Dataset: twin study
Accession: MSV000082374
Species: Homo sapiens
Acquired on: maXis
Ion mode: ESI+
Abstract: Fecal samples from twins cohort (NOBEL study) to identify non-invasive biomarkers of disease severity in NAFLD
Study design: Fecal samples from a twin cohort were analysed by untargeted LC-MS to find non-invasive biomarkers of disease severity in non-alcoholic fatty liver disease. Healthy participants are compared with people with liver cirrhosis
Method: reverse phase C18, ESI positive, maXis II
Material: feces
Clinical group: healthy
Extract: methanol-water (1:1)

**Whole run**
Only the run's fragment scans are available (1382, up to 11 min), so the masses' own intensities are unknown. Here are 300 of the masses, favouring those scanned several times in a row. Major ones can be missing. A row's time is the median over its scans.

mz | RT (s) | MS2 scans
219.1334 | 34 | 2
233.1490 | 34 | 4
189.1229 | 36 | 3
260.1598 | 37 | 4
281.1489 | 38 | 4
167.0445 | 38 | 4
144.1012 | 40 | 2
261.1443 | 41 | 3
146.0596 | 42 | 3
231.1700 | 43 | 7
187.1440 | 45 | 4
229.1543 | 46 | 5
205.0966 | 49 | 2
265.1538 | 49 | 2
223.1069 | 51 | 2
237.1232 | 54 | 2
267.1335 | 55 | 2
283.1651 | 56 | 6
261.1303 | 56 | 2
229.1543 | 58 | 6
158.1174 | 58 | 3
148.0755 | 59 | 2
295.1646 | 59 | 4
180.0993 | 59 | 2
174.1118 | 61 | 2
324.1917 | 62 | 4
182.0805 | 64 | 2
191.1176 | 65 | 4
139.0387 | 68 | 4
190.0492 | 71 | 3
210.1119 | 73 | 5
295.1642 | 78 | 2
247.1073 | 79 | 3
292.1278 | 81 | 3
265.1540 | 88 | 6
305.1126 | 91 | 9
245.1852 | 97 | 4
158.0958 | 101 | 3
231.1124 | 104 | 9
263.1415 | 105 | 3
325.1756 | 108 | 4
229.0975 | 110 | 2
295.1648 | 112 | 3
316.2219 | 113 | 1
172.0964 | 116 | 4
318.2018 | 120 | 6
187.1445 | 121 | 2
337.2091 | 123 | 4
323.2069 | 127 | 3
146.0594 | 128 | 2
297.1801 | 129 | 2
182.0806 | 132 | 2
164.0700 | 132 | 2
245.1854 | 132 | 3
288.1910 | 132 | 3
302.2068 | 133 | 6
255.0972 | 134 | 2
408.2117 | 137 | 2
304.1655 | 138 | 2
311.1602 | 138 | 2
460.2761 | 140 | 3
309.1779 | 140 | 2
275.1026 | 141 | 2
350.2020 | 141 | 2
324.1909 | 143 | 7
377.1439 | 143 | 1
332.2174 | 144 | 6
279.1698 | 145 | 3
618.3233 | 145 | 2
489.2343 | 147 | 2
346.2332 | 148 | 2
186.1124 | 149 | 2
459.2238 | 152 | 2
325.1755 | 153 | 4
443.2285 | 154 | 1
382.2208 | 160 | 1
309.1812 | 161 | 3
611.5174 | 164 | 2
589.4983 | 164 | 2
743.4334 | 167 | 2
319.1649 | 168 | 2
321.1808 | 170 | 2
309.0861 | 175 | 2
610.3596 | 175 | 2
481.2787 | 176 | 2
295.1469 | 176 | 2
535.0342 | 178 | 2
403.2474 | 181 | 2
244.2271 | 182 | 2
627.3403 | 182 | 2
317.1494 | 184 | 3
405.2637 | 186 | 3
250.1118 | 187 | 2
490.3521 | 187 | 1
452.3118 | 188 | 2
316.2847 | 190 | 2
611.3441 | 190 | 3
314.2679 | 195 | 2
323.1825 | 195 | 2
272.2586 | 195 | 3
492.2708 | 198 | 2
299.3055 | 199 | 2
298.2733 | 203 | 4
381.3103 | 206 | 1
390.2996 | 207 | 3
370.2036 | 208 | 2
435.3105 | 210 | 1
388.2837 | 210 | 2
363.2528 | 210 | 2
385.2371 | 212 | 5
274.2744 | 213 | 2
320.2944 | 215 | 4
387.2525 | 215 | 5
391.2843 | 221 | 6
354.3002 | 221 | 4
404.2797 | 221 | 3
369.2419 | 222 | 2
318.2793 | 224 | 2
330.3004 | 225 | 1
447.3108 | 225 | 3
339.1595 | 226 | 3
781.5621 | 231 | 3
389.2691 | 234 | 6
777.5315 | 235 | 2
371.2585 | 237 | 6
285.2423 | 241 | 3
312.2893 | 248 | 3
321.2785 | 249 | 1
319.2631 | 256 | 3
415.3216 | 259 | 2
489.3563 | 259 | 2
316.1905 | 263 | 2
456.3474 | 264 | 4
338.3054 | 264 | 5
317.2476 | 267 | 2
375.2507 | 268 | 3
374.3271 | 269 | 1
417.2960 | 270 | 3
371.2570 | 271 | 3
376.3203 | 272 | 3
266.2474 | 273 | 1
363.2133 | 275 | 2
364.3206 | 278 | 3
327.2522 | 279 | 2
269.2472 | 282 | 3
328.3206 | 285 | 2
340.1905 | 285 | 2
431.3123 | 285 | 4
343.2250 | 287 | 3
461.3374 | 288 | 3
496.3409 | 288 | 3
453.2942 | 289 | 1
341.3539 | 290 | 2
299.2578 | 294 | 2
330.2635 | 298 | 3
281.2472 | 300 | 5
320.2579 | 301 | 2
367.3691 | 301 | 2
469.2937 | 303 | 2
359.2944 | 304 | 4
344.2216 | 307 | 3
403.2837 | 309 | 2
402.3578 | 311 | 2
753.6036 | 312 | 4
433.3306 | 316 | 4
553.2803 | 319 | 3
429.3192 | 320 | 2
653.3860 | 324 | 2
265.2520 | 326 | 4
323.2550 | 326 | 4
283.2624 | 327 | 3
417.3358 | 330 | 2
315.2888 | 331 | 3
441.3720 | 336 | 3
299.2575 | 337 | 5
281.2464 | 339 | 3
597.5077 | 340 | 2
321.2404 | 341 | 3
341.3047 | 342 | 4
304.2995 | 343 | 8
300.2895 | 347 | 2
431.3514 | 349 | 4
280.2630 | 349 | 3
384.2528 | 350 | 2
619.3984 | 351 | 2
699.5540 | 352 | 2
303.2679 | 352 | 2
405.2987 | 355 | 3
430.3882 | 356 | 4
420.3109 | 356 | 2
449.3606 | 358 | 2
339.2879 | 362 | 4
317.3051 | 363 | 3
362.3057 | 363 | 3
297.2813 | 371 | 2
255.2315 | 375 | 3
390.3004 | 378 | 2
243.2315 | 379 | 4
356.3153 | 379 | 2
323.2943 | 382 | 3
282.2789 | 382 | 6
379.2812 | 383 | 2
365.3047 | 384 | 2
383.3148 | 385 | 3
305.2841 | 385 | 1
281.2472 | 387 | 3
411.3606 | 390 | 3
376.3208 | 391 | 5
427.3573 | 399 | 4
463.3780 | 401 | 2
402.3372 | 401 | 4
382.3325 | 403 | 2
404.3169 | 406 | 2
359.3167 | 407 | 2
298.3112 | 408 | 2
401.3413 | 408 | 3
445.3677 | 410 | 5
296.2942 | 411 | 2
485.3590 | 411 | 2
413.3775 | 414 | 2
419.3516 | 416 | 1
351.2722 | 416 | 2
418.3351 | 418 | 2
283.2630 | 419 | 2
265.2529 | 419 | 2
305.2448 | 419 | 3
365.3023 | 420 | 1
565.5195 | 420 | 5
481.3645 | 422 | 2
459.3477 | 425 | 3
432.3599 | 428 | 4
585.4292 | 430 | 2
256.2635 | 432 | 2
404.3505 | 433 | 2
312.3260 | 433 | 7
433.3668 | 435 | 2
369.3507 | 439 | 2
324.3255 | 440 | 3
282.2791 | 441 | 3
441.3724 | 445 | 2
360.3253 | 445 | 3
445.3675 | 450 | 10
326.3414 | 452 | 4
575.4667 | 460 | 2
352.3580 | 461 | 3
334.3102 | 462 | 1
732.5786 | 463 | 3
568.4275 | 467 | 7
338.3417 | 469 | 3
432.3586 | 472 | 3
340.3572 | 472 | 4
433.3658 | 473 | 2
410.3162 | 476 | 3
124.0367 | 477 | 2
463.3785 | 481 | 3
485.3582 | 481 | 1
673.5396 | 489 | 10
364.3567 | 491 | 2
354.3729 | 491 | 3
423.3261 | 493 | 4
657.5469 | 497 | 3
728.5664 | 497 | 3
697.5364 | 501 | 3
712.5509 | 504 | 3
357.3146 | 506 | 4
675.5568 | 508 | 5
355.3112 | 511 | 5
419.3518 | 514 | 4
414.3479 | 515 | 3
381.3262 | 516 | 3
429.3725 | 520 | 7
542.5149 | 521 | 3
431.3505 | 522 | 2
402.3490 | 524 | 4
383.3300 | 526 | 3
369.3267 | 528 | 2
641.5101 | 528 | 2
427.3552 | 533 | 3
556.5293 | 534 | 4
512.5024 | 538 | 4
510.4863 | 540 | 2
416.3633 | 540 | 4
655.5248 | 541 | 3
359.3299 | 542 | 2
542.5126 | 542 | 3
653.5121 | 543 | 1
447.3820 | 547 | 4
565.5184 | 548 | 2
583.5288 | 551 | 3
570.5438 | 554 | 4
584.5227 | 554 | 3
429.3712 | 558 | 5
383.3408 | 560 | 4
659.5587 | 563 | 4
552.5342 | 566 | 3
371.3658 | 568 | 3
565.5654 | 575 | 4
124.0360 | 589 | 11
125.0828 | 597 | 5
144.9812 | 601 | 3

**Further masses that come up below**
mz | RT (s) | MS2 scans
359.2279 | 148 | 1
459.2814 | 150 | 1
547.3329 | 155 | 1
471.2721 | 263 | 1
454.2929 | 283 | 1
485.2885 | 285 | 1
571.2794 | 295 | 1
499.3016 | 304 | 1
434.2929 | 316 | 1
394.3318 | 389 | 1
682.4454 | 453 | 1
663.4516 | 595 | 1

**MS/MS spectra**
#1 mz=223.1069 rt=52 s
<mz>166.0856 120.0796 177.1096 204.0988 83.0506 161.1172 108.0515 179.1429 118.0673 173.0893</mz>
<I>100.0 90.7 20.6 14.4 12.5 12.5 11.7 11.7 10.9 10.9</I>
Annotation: Tentatively Glycyl-phenylalanine, NCC(=O)NC(Cc1ccccc1)C(=O)O or a related isomer (C11H14N2O3, [M+H]+).
Fragment ions:
- 120.0796 C8H10N+ (C3H5NO3 lost)
- 166.0856 C9H12NO2+ (C2H3NO lost)

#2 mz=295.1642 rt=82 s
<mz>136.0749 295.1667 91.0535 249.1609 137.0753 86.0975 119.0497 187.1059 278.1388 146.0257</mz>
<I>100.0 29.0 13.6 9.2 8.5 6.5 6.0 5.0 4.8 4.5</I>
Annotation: Tentative: H-Tyr-Leu-OH (C15H22N2O4, [M+H]+), CC(C)CC(NC(=O)C(N)Cc1ccc(O)cc1)C(=O)O, or a close isomer. Ambiguous: H-Tyr-Ile-OH (CCC(C)C(NC(=O)C(N)Cc1ccc(O)cc1)C(=O)O) fits too.
Fragment ions:
- 91.0535 C7H7+
- 119.0497 C8H7O+ (C7H16N2O3 lost)
- 136.0749 C8H10NO+ (C7H13NO3 lost)
- 249.1609 C14H21N2O2+ (CH2O2 lost)
- 278.1388 C15H20NO4+ (NH3 lost)
- 295.1667 C15H23N2O4+ precursor

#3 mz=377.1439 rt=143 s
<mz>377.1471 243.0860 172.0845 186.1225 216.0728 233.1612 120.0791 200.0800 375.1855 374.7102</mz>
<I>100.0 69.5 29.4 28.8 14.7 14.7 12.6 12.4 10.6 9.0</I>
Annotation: [M+H]+ of C17H20N4O6; best candidate, uncertain: Riboflavin, Cc1cc2nc3c(=O)[nH]c(=O)nc-3n(CC(O)C(O)C(O)CO)c2cc1C.
Ranked candidates for C17H20N4O6 [M+H]+:
- Riboflavin, Cc1cc2nc3c(=O)[nH]c(=O)nc-3n(CC(O)C(O)C(O)CO)c2cc1C: 60%
- Cc1cc2nc(-c3nnco3)c(=O)n(CC(O)C(O)C(O)CO)c2cc1C: 9%
- Cc1cc2nc3[nH]c(=O)n(CC(O)C(O)C(O)CO)c(=O)c3nc2cc1C: 8%
- Cc1cccc2c1nc1c(=O)n(C)c(=O)nc-1n2CC(O)C(O)C(O)CO: 5%
- not listed: 18%
Fragment ions:
- 186.1225 C8H16N3O2+ (C9H5NO4 lost)
- 200.0800 C11H10N3O+ (C6H11NO5 lost)
- 216.0728 C8H12N2O5+•
- 377.1471 C17H21N4O6+ precursor

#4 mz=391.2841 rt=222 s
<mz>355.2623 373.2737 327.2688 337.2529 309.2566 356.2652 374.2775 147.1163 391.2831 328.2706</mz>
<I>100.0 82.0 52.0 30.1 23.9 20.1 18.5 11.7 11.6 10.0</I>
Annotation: Tentative: 12-Ketolithocholic acid (C24H38O4, [M+H]+), CC(CCC(=O)O)C1CCC2C3CCC4CC(O)CCC4(C)C3CC(=O)C12C, or a close isomer.
Fragment ions:
- 147.1163 C11H15+
- 309.2566 C23H33+
- 327.2688 C23H35O+ (CH2O2 + H2O lost)
- 337.2529 C24H33O+ (3 H2O lost)
- 355.2623 C24H35O2+ (2 H2O lost)
- 373.2737 C24H37O3+ (H2O lost)

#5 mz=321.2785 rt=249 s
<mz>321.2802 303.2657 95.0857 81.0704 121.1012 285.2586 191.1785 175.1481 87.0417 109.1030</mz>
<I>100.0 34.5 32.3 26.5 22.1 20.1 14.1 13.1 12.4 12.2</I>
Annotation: Probably FA 21:3, C21H36O2, as [M+H]+.
Fragment ions:
- 81.0704 C6H9+
- 95.0857 C7H11+
- 121.1012 C9H13+
- 175.1481 C13H19+ (C8H18O2 lost)
- 191.1785 C14H23+ (C7H14O2 lost)
- 285.2586 C21H33+ (2 H2O lost)
- 303.2657 C21H35O+ (H2O lost)
- 321.2802 C21H37O2+ precursor

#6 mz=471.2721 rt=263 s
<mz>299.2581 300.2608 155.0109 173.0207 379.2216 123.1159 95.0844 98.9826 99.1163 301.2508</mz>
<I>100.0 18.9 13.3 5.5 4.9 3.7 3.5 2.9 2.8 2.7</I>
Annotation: [M+H]+ of LPG 15:0, C21H43O9P.
Fragment ions:
- 155.0109 C3H8O5P+
- 173.0207 C3H10O6P+
- 299.2581 C18H35O3+ (C3H9O6P lost)
- 379.2216 C18H36O6P+ (C3H8O3 lost)

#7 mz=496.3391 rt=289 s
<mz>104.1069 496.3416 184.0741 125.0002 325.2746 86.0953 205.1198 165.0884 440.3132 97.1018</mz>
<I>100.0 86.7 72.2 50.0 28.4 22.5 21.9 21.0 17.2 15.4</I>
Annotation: Fragments are those of a lysophosphatidylcholine. Mass fits LPC 16:0, C24H50NO7P, as [M+H]+.
Fragment ions:
- 86.0953 C5H12N+
- 97.1018 C7H13+
- 104.1069 C5H14NO+
- 125.0002 C2H6O4P+
- 325.2746 C20H37O3+
- 440.3132 C21H47NO6P+ (C3H4O lost)
- 496.3416 C24H51NO7P+ precursor

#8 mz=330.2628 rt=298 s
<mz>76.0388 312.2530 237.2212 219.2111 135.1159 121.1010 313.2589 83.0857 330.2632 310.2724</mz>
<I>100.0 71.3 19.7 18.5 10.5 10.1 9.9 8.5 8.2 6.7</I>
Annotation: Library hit: 3-hydroxyhexadecanoyl glycine; C18H35NO4; [M+H]+; CCCCCCCCCCCCCC(O)CC(=O)NCC(=O)O. Branching and double-bond position are not determined by this spectrum.
Fragment ions:
- 76.0388 C2H6NO2+
- 83.0857 C6H11+
- 121.1010 C9H13+
- 135.1159 C10H15+
- 219.2111 C16H27+
- 237.2212 C16H29O+ (C2H7NO3 lost)
- 312.2530 C18H34NO3+ (H2O lost)
- 330.2632 C18H36NO4+ precursor

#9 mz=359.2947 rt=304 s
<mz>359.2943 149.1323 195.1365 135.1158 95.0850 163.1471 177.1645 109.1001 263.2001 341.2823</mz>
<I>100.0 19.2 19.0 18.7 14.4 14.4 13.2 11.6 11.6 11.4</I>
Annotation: Level 2: Lithocholic acid | C24H40O3 | [M+H-H2O]+ | CC(CCC(=O)O)C1CCC2C3CCC4CC(O)CCC4(C)C3CCC12C.
Fragment ions:
- 95.0850 C7H11+
- 109.1001 C8H13+
- 135.1158 C10H15+
- 149.1323 C11H17+
- 163.1471 C12H19+ (C12H20O2 lost)
- 177.1645 C13H21+ (C11H18O2 lost)
- 195.1365 C12H19O2+ (C12H20 lost)
- 263.2001 C17H27O2+ (C7H12 lost)
- 341.2823 C24H37O+ (H2O lost)
- 359.2943 C24H39O2+ precursor

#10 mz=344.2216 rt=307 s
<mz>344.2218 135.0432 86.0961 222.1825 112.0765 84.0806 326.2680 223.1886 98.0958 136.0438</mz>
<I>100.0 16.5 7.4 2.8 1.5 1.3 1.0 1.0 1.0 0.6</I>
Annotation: [M+H]+, C21H29NO3, c12ccc(C=CCCCCCCC(=O)N3CCCCC3)cc1OCO2, Piperolein B [level 2].
Fragment ions:
- 84.0806 C5H10N+ tetrahydropyridinium (piperidine type)
- 86.0961 C5H12N+ from *N1CCCCC1
- 98.0958 C6H12N+
- 112.0765 C6H10NO+ from *C(=O)N1CCCCC1
- 135.0432 C8H7O2+
- 344.2218 C21H30NO3+ precursor

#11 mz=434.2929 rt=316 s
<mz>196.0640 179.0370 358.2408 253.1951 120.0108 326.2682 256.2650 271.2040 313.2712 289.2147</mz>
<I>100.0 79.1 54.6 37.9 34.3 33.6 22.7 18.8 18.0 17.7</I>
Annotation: Tentatively CCCCCCCCCCCCCCCC(=O)NC(CSCC(O)CO)C(=O)O or a related isomer (C22H43NO5S, [M+H]+).
Fragment ions:
- 120.0108 C3H6NO2S+
- 179.0370 C6H11O4S+
- 196.0640 C6H14NO4S+
- 253.1951 C19H25+
- 271.2040 C19H27O+
- 289.2147 C19H29O2+
- 313.2712 C19H37O3+ (C3H7NO2S lost)
- 326.2682 C19H36NO3+ (C3H8O2S lost)
- 358.2408 C19H36NO3S+ (C3H8O2 lost)

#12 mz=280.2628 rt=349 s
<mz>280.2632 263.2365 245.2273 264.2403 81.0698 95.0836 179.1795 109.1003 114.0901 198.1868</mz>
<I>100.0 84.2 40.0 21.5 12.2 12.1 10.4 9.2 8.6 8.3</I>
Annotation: Tentatively the lipid FA 18:2 amide (C18H33NO, [M+H]+).
Fragment ions:
- 81.0698 C6H9+ (C12H25NO lost)
- 109.1003 C8H13+ (C10H21NO lost)
- 114.0901 C6H12NO+ (C12H22 lost)
- 179.1795 C13H23+ (C5H11NO lost)
- 245.2273 C18H29+ (H2O + NH3 lost)
- 263.2365 C18H31O+ (NH3 lost)
- 280.2632 C18H34NO+ precursor

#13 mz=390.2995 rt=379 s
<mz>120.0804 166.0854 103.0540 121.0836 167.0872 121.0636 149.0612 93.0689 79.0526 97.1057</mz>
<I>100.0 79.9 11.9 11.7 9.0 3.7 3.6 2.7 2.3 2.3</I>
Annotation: Neutral formula C24H39NO3 ([M+H]+); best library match Phe-C15:0, SMILES C(CCCCCCC)CCCCCCC(=O)NC(Cc1ccccc1)C(=O)O. The spectrum does not place double bonds or branches.
Fragment ions:
- 103.0540 C8H7+
- 120.0804 C8H10N+
- 166.0854 C9H12NO2+

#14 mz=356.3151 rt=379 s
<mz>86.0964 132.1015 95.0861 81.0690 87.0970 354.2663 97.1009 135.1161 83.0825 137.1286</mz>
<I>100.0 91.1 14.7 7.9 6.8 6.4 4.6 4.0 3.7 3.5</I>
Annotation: Level 2: C21H41NO3 | [M+H]+ | CCCCCCCCCCCCCCC(=O)NC(CC(C)C)C(=O)O Chain, branch and double-bond positions are not determined.
Fragment ions:
- 81.0690 C6H9+
- 86.0964 C5H12N+
- 95.0861 C7H11+
- 97.1009 C7H13+
- 132.1015 C6H14NO2+

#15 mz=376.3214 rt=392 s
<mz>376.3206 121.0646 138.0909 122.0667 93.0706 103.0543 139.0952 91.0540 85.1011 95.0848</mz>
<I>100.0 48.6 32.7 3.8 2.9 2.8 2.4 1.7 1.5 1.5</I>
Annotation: [M+H]+ of C24H41NO2; probably N-[2-(4-hydroxyphenyl)ethyl]hexadecanamide, CCCCCCCCCCCCCCCC(=O)NCCc1ccc(O)cc1 or a near isomer.
Ranked candidates for C24H41NO2 [M+H]+:
- N-[2-(4-hydroxyphenyl)ethyl]hexadecanamide, CCCCCCCCCCCCCCCC(=O)NCCc1ccc(O)cc1: 48%
- not listed: 52%
Fragment ions:
- 93.0706 C7H9+
- 103.0543 C8H7+
- 121.0646 C8H9O+
- 138.0909 C8H12NO+
- 376.3206 C24H42NO2+ precursor

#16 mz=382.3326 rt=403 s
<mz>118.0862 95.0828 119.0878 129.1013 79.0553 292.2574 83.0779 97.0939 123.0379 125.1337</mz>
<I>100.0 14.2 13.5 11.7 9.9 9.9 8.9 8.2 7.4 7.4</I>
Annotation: Probably FA 18:1 amide of valine, C23H43NO3, as [M+H]+.
Fragment ions:
- 118.0862 C5H12NO2+

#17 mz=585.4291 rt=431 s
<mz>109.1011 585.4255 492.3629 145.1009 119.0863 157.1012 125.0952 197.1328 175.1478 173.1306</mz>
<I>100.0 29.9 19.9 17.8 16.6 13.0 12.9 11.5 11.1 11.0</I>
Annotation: Formula C40H56O3, ion [M+H]+. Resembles Antheraxanthin (CC1(C)CC(O)CC(C)=C1C=CC(C)=CC=CC(C)=CC=CC=C(C)C=CC=C(C)C=CC12OC1(C)CC(O)CC2(C)C) but not peak for peak; possibly an isomer.
Fragment ions:
- 109.1011 C8H13+
- 119.0863 C9H11+
- 145.1009 C11H13+
- 157.1012 C12H13+
- 175.1478 C13H19+
- 197.1328 C15H17+
- 585.4255 C40H57O3+ precursor

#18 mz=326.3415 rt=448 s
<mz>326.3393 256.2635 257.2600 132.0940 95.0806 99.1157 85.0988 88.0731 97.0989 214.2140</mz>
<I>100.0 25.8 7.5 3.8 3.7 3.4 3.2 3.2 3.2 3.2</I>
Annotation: [M+H]+ of C21H43NO; probably amylamine-C16:0, CCCCCCCCCCCCCCCC(=O)NCCCCC or a near isomer.

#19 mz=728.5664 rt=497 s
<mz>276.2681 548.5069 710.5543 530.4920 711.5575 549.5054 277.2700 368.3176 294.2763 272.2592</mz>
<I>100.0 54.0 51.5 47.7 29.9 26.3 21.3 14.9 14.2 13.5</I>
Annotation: [M+H]+ of HexCer 35:2;O3, C41H77NO9.
Fragment ions:
- 272.2592 C16H34NO2+
- 276.2681 C19H34N+
- 368.3176 C22H42NO3+
- 530.4920 C35H64NO2+ (C6H14O7 lost)
- 549.5054 C39H65O+
- 710.5543 C41H76NO8+ (H2O lost)

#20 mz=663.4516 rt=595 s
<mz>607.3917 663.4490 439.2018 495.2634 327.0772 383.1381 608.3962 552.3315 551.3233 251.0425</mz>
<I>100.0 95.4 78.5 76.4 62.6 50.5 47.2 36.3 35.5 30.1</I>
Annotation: Level 3: C42H63O4P | [M+H]+ | Tris(2,4-di-tert-butylphenyl)phosphate or isomer | CC(C)(C)c1ccc(OP(=O)(Oc2ccc(C(C)(C)C)cc2C(C)(C)C)Oc2ccc(C(C)(C)C)cc2C(C)(C)C)c(C(C)(C)C)c1.
Fragment ions:
- 327.0772 C18H16O4P+
- 383.1381 C22H24O4P+
- 439.2018 C26H32O4P+
- 495.2634 C30H40O4P+ (C12H24 lost)
- 552.3315 C34H49O4P+•
- 607.3917 C38H56O4P+ (C4H8 lost)
- 663.4490 C42H64O4P+ precursor

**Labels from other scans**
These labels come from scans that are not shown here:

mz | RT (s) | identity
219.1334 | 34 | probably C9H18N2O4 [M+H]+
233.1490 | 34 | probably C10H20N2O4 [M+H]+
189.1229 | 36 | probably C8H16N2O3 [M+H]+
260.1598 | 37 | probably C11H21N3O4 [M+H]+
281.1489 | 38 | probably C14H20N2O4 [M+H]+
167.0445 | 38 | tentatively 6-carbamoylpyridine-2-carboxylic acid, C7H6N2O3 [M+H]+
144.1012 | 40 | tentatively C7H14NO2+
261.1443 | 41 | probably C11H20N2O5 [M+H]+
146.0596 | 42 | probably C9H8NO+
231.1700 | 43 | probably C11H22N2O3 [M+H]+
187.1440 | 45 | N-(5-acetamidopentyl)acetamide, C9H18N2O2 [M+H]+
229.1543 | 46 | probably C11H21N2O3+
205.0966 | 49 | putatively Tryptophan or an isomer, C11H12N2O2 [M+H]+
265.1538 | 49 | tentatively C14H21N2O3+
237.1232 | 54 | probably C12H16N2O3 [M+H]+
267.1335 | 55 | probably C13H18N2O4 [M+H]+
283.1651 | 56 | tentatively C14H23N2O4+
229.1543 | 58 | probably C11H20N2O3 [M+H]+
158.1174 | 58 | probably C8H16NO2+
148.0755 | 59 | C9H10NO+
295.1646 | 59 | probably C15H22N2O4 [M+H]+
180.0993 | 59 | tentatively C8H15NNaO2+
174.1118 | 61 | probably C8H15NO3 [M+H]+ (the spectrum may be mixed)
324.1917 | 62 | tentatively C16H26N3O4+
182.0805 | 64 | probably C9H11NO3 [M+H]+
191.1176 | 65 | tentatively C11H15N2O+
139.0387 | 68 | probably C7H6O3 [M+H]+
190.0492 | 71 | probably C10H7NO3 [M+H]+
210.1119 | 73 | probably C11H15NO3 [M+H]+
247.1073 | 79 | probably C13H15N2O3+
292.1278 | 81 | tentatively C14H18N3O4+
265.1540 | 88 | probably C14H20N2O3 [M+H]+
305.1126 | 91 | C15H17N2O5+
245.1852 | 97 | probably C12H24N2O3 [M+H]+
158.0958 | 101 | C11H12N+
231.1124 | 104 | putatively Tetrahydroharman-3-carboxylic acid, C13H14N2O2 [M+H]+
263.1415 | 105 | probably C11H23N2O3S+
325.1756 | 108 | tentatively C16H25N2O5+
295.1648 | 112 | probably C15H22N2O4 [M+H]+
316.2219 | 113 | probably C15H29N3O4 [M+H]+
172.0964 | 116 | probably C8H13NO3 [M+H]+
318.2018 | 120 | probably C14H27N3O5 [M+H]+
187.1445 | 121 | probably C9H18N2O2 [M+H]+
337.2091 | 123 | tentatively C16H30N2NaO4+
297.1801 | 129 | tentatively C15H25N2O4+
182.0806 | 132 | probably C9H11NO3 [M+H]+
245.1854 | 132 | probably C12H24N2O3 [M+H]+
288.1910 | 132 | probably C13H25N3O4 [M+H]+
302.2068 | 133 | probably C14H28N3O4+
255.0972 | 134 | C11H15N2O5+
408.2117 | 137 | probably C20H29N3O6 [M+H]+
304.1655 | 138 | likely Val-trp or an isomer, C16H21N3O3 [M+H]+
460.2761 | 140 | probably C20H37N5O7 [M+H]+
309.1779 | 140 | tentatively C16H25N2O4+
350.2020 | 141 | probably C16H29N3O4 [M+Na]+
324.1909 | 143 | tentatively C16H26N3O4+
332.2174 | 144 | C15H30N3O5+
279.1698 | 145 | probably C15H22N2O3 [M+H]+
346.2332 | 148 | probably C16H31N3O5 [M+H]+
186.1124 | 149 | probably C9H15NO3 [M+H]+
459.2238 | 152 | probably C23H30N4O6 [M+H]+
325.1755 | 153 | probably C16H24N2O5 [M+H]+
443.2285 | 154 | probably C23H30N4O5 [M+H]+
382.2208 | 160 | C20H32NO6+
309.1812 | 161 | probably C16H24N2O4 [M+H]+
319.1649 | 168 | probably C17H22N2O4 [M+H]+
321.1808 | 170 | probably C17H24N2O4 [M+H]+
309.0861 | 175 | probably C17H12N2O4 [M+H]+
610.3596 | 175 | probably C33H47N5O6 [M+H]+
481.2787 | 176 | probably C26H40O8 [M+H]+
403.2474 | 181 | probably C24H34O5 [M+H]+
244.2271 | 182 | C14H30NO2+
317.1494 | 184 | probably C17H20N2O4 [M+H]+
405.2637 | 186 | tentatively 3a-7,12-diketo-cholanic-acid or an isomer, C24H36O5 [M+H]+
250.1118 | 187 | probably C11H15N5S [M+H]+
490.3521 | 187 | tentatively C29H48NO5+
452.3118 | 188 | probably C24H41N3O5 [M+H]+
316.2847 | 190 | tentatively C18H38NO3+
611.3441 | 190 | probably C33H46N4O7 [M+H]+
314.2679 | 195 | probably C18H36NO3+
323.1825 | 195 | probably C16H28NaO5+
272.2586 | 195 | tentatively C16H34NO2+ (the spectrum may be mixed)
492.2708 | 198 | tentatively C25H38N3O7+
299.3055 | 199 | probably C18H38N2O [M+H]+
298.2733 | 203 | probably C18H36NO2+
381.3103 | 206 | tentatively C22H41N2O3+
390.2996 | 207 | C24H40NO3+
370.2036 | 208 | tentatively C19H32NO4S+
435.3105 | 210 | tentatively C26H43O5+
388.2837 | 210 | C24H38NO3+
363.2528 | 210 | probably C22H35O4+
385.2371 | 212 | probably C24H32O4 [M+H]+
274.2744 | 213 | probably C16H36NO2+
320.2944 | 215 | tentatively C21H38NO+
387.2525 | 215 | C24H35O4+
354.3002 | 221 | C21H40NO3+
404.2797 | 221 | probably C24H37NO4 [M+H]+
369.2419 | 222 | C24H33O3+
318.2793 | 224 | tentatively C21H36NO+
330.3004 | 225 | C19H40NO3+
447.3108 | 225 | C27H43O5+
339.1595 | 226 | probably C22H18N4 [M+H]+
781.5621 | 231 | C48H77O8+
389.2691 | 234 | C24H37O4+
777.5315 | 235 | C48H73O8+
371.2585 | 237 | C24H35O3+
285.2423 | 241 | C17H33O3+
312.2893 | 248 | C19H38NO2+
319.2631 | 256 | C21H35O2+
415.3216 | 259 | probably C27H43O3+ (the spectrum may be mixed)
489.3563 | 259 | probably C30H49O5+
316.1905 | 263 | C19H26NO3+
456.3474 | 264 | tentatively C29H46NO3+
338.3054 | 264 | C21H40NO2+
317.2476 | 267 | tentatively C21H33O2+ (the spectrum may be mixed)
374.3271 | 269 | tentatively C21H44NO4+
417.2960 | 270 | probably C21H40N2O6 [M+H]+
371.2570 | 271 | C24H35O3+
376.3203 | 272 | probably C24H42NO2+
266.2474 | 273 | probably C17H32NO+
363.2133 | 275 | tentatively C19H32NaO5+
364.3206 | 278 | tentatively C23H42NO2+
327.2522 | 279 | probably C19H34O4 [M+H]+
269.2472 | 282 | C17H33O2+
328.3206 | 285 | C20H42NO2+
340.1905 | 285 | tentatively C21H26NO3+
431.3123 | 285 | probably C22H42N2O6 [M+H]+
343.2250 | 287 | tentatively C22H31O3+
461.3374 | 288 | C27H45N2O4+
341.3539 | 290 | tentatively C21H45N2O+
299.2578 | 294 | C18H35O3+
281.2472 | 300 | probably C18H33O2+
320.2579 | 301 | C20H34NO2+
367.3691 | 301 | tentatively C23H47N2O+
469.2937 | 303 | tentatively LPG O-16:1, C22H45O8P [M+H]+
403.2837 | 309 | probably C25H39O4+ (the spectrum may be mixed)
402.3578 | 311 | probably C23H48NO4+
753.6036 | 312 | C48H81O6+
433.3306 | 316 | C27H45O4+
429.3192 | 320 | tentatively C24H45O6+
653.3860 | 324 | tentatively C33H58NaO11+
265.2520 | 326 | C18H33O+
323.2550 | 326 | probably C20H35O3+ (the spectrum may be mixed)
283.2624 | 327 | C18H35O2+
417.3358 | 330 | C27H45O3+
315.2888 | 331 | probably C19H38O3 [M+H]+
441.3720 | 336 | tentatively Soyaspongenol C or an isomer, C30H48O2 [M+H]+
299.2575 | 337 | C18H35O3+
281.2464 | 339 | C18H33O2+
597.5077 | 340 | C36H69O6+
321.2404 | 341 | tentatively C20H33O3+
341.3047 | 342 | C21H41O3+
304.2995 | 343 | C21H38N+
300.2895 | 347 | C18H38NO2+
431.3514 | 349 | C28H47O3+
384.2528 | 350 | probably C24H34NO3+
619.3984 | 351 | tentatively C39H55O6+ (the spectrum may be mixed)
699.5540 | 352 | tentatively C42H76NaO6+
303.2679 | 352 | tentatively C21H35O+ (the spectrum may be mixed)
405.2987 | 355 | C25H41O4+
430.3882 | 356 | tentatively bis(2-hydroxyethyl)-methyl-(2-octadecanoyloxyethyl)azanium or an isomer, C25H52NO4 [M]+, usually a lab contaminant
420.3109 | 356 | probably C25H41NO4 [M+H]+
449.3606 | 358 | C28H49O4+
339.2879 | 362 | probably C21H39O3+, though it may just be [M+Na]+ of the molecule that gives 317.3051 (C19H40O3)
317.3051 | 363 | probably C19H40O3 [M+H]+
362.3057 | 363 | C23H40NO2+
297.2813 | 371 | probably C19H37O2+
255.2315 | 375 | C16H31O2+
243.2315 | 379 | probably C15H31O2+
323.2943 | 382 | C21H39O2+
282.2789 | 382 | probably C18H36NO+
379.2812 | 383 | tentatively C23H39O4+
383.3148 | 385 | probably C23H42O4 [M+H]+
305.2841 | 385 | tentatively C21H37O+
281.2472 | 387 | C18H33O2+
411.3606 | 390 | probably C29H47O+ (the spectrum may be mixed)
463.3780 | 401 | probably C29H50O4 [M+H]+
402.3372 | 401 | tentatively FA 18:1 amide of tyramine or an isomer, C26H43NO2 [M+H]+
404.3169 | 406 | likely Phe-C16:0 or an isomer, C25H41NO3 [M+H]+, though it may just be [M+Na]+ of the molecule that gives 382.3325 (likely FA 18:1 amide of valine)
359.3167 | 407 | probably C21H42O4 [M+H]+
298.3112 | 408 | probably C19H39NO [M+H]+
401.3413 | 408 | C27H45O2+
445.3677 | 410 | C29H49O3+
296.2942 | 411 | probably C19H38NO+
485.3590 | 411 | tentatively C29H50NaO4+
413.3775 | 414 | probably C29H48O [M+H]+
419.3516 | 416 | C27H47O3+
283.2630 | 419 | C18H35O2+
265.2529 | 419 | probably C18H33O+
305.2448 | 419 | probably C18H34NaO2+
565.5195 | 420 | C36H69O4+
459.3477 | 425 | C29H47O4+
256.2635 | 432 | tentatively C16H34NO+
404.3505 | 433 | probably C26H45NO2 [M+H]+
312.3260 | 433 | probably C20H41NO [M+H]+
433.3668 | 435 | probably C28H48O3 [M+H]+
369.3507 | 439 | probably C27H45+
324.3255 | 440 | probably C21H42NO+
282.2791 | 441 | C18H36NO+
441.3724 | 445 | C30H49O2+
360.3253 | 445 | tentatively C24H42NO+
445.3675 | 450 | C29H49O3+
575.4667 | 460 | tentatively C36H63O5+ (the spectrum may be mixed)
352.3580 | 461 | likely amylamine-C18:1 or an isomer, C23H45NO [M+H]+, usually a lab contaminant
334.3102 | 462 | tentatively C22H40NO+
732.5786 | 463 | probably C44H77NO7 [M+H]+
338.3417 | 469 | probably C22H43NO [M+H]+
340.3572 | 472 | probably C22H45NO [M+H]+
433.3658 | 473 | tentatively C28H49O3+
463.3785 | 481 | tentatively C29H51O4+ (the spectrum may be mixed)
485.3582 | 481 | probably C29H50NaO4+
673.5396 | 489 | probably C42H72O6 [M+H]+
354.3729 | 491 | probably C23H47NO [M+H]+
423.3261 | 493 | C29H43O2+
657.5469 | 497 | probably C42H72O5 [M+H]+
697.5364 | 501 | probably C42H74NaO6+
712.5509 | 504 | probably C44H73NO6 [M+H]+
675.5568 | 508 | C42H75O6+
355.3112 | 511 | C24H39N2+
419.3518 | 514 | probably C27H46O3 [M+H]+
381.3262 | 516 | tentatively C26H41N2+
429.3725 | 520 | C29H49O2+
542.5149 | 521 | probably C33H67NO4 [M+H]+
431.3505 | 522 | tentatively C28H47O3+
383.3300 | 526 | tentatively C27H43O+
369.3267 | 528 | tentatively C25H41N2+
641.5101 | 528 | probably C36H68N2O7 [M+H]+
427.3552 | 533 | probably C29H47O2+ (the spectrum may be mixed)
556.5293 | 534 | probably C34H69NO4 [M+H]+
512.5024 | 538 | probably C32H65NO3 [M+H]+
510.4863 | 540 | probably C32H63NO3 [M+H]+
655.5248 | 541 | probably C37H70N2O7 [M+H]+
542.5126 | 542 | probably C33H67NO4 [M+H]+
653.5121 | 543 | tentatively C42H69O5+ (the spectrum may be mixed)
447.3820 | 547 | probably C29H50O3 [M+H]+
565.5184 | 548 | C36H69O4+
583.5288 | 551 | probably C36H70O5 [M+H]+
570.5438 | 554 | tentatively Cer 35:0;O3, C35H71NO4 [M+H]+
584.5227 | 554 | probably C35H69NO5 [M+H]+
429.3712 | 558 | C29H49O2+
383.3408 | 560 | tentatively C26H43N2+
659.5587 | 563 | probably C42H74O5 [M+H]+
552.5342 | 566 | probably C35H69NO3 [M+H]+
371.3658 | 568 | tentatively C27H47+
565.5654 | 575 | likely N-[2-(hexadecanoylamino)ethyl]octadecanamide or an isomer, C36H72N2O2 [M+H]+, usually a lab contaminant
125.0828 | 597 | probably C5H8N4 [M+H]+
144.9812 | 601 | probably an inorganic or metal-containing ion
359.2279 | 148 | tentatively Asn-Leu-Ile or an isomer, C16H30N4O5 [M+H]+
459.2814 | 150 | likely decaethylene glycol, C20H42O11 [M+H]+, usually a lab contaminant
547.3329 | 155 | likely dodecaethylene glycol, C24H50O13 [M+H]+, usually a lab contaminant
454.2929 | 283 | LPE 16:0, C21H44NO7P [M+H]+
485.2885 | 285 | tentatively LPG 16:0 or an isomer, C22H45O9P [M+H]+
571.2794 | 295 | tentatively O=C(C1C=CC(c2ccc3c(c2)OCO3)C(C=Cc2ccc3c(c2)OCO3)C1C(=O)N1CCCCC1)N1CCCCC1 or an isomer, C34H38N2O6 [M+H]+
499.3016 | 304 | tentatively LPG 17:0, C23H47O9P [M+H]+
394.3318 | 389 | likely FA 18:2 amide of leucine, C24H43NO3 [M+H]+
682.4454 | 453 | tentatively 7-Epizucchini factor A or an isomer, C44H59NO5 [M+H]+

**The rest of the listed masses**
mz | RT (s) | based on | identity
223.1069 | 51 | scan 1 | tentatively Glycyl-phenylalanine or an isomer, C11H14N2O3 [M+H]+
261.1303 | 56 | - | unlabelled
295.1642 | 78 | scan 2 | tentatively H-Tyr-Leu-OH or an isomer, C15H22N2O4 [M+H]+
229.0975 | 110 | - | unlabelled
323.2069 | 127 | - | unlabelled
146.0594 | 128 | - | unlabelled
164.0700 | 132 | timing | probably [M+H-H2O]+ of the molecule that gives 182.0806 (C9H11NO3)
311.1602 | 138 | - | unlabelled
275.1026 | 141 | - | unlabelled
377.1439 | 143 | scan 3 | tentatively Riboflavin, C17H20N4O6 [M+H]+
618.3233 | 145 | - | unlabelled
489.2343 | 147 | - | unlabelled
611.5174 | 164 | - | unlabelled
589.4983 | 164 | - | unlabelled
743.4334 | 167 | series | likely a PEG-type polymer or detergent, in a series with steps of C2H4O
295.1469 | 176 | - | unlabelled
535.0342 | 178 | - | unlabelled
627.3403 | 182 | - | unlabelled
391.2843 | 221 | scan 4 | tentatively 12-Ketolithocholic acid or an isomer, C24H38O4 [M+H]+
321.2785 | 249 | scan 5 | likely FA 21:3, C21H36O2 [M+H]+
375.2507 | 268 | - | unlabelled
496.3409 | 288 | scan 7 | LPC 16:0, C24H50NO7P [M+H]+
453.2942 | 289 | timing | probably [M+Na]+ of the molecule that gives 431.3123 (C22H42N2O6)
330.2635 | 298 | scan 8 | putatively 3-hydroxyhexadecanoyl glycine or an isomer, C18H35NO4 [M+H]+
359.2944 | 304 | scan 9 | putatively Lithocholic acid, C24H40O3 [M+H-H2O]+
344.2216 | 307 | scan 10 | putatively Piperolein B, C21H29NO3 [M+H]+
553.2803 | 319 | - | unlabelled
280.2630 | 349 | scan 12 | tentatively FA 18:2 amide, C18H33NO [M+H]+
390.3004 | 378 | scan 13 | putatively Phe-C15:0 or an isomer, C24H39NO3 [M+H]+
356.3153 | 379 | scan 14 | putatively CCCCCCCCCCCCCCC(=O)NC(CC(C)C)C(=O)O or an isomer, C21H41NO3 [M+H]+
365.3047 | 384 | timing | probably [M+H-H2O]+ of the molecule that gives 383.3148 (C23H42O4)
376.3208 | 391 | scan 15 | likely N-[2-(4-hydroxyphenyl)ethyl]hexadecanamide or an isomer, C24H41NO2 [M+H]+
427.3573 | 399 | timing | probably [M+H-2H2O]+ of the molecule that gives 463.3780 (C29H50O4)
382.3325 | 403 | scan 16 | likely FA 18:1 amide of valine, C23H43NO3 [M+H]+
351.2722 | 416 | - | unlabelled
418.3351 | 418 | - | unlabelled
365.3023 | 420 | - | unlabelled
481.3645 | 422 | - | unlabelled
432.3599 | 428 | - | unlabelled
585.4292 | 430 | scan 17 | tentatively Antheraxanthin or an isomer, C40H56O3 [M+H]+
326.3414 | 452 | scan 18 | likely amylamine-C16:0 or an isomer, C21H43NO [M+H]+, usually a lab contaminant
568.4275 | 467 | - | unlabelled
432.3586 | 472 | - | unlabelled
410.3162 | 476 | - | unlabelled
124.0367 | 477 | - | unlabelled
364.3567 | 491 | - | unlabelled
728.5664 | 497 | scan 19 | HexCer 35:2;O3, C41H77NO9 [M+H]+
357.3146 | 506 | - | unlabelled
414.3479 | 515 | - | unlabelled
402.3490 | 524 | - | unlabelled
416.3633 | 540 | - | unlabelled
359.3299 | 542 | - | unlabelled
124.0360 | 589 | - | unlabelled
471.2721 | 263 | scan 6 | LPG 15:0, C21H43O9P [M+H]+
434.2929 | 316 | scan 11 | tentatively CCCCCCCCCCCCCCCC(=O)NC(CSCC(O)CO)C(=O)O or an isomer, C22H43NO5S [M+H]+
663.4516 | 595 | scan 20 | tentatively Tris(2,4-di-tert-butylphenyl)phosphate or an isomer, C42H63O4P [M+H]+, usually a lab contaminant

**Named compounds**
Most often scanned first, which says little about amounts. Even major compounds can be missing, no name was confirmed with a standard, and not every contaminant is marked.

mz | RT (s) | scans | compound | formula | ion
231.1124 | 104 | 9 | putatively Tetrahydroharman-3-carboxylic acid | C13H14N2O2 | [M+H]+
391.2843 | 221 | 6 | tentatively 12-Ketolithocholic acid or an isomer | C24H38O4 | [M+H]+
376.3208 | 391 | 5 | likely N-[2-(4-hydroxyphenyl)ethyl]hexadecanamide or an isomer | C24H41NO2 | [M+H]+
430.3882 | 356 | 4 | tentatively bis(2-hydroxyethyl)-methyl-(2-octadecanoyloxyethyl)azanium or an isomer, usually a lab contaminant | C25H52NO4 | [M]+
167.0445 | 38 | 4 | tentatively 6-carbamoylpyridine-2-carboxylic acid | C7H6N2O3 | [M+H]+
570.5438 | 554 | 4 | tentatively Cer 35:0;O3 | C35H71NO4 | [M+H]+
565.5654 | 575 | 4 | likely N-[2-(hexadecanoylamino)ethyl]octadecanamide or an isomer, usually a lab contaminant | C36H72N2O2 | [M+H]+
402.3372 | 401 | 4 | tentatively FA 18:1 amide of tyramine or an isomer | C26H43NO2 | [M+H]+
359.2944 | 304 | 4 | putatively Lithocholic acid | C24H40O3 | [M+H-H2O]+
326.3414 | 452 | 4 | likely amylamine-C16:0 or an isomer, usually a lab contaminant | C21H43NO | [M+H]+
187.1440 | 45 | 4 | N-(5-acetamidopentyl)acetamide | C9H18N2O2 | [M+H]+
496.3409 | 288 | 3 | LPC 16:0 | C24H50NO7P | [M+H]+
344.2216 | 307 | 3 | putatively Piperolein B | C21H29NO3 | [M+H]+
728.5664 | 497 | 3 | HexCer 35:2;O3 | C41H77NO9 | [M+H]+
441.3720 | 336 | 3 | tentatively Soyaspongenol C or an isomer | C30H48O2 | [M+H]+
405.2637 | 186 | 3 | tentatively 3a-7,12-diketo-cholanic-acid or an isomer | C24H36O5 | [M+H]+
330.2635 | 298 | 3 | putatively 3-hydroxyhexadecanoyl glycine or an isomer | C18H35NO4 | [M+H]+
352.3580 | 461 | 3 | likely amylamine-C18:1 or an isomer, usually a lab contaminant | C23H45NO | [M+H]+
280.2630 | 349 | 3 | tentatively FA 18:2 amide | C18H33NO | [M+H]+
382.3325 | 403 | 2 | likely FA 18:1 amide of valine | C23H43NO3 | [M+H]+
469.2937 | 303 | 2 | tentatively LPG O-16:1 | C22H45O8P | [M+H]+
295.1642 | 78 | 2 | tentatively H-Tyr-Leu-OH or an isomer | C15H22N2O4 | [M+H]+
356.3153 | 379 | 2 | putatively CCCCCCCCCCCCCCC(=O)NC(CC(C)C)C(=O)O or an isomer | C21H41NO3 | [M+H]+
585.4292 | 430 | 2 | tentatively Antheraxanthin or an isomer | C40H56O3 | [M+H]+
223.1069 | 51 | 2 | tentatively Glycyl-phenylalanine or an isomer | C11H14N2O3 | [M+H]+
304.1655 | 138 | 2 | likely Val-trp or an isomer | C16H21N3O3 | [M+H]+
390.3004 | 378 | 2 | putatively Phe-C15:0 or an isomer | C24H39NO3 | [M+H]+
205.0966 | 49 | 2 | putatively Tryptophan or an isomer | C11H12N2O2 | [M+H]+
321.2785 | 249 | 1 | likely FA 21:3 | C21H36O2 | [M+H]+
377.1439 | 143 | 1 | tentatively Riboflavin | C17H20N4O6 | [M+H]+
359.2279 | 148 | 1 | tentatively Asn-Leu-Ile or an isomer | C16H30N4O5 | [M+H]+
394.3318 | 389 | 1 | likely FA 18:2 amide of leucine | C24H43NO3 | [M+H]+
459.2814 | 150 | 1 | likely decaethylene glycol, usually a lab contaminant | C20H42O11 | [M+H]+
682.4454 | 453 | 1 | tentatively 7-Epizucchini factor A or an isomer | C44H59NO5 | [M+H]+
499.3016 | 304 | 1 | tentatively LPG 17:0 | C23H47O9P | [M+H]+
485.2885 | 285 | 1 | tentatively LPG 16:0 or an isomer | C22H45O9P | [M+H]+
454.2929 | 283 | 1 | LPE 16:0 | C21H44NO7P | [M+H]+
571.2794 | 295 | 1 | tentatively O=C(C1C=CC(c2ccc3c(c2)OCO3)C(C=Cc2ccc3c(c2)OCO3)C1C(=O)N1CCCCC1)N1CCCCC1 or an isomer | C34H38N2O6 | [M+H]+
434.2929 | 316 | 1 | tentatively CCCCCCCCCCCCCCCC(=O)NC(CSCC(O)CO)C(=O)O or an isomer | C22H43NO5S | [M+H]+
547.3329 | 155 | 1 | likely dodecaethylene glycol, usually a lab contaminant | C24H50O13 | [M+H]+
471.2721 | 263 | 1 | LPG 15:0 | C21H43O9P | [M+H]+
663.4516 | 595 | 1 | tentatively Tris(2,4-di-tert-butylphenyl)phosphate or an isomer, usually a lab contaminant | C42H63O4P | [M+H]+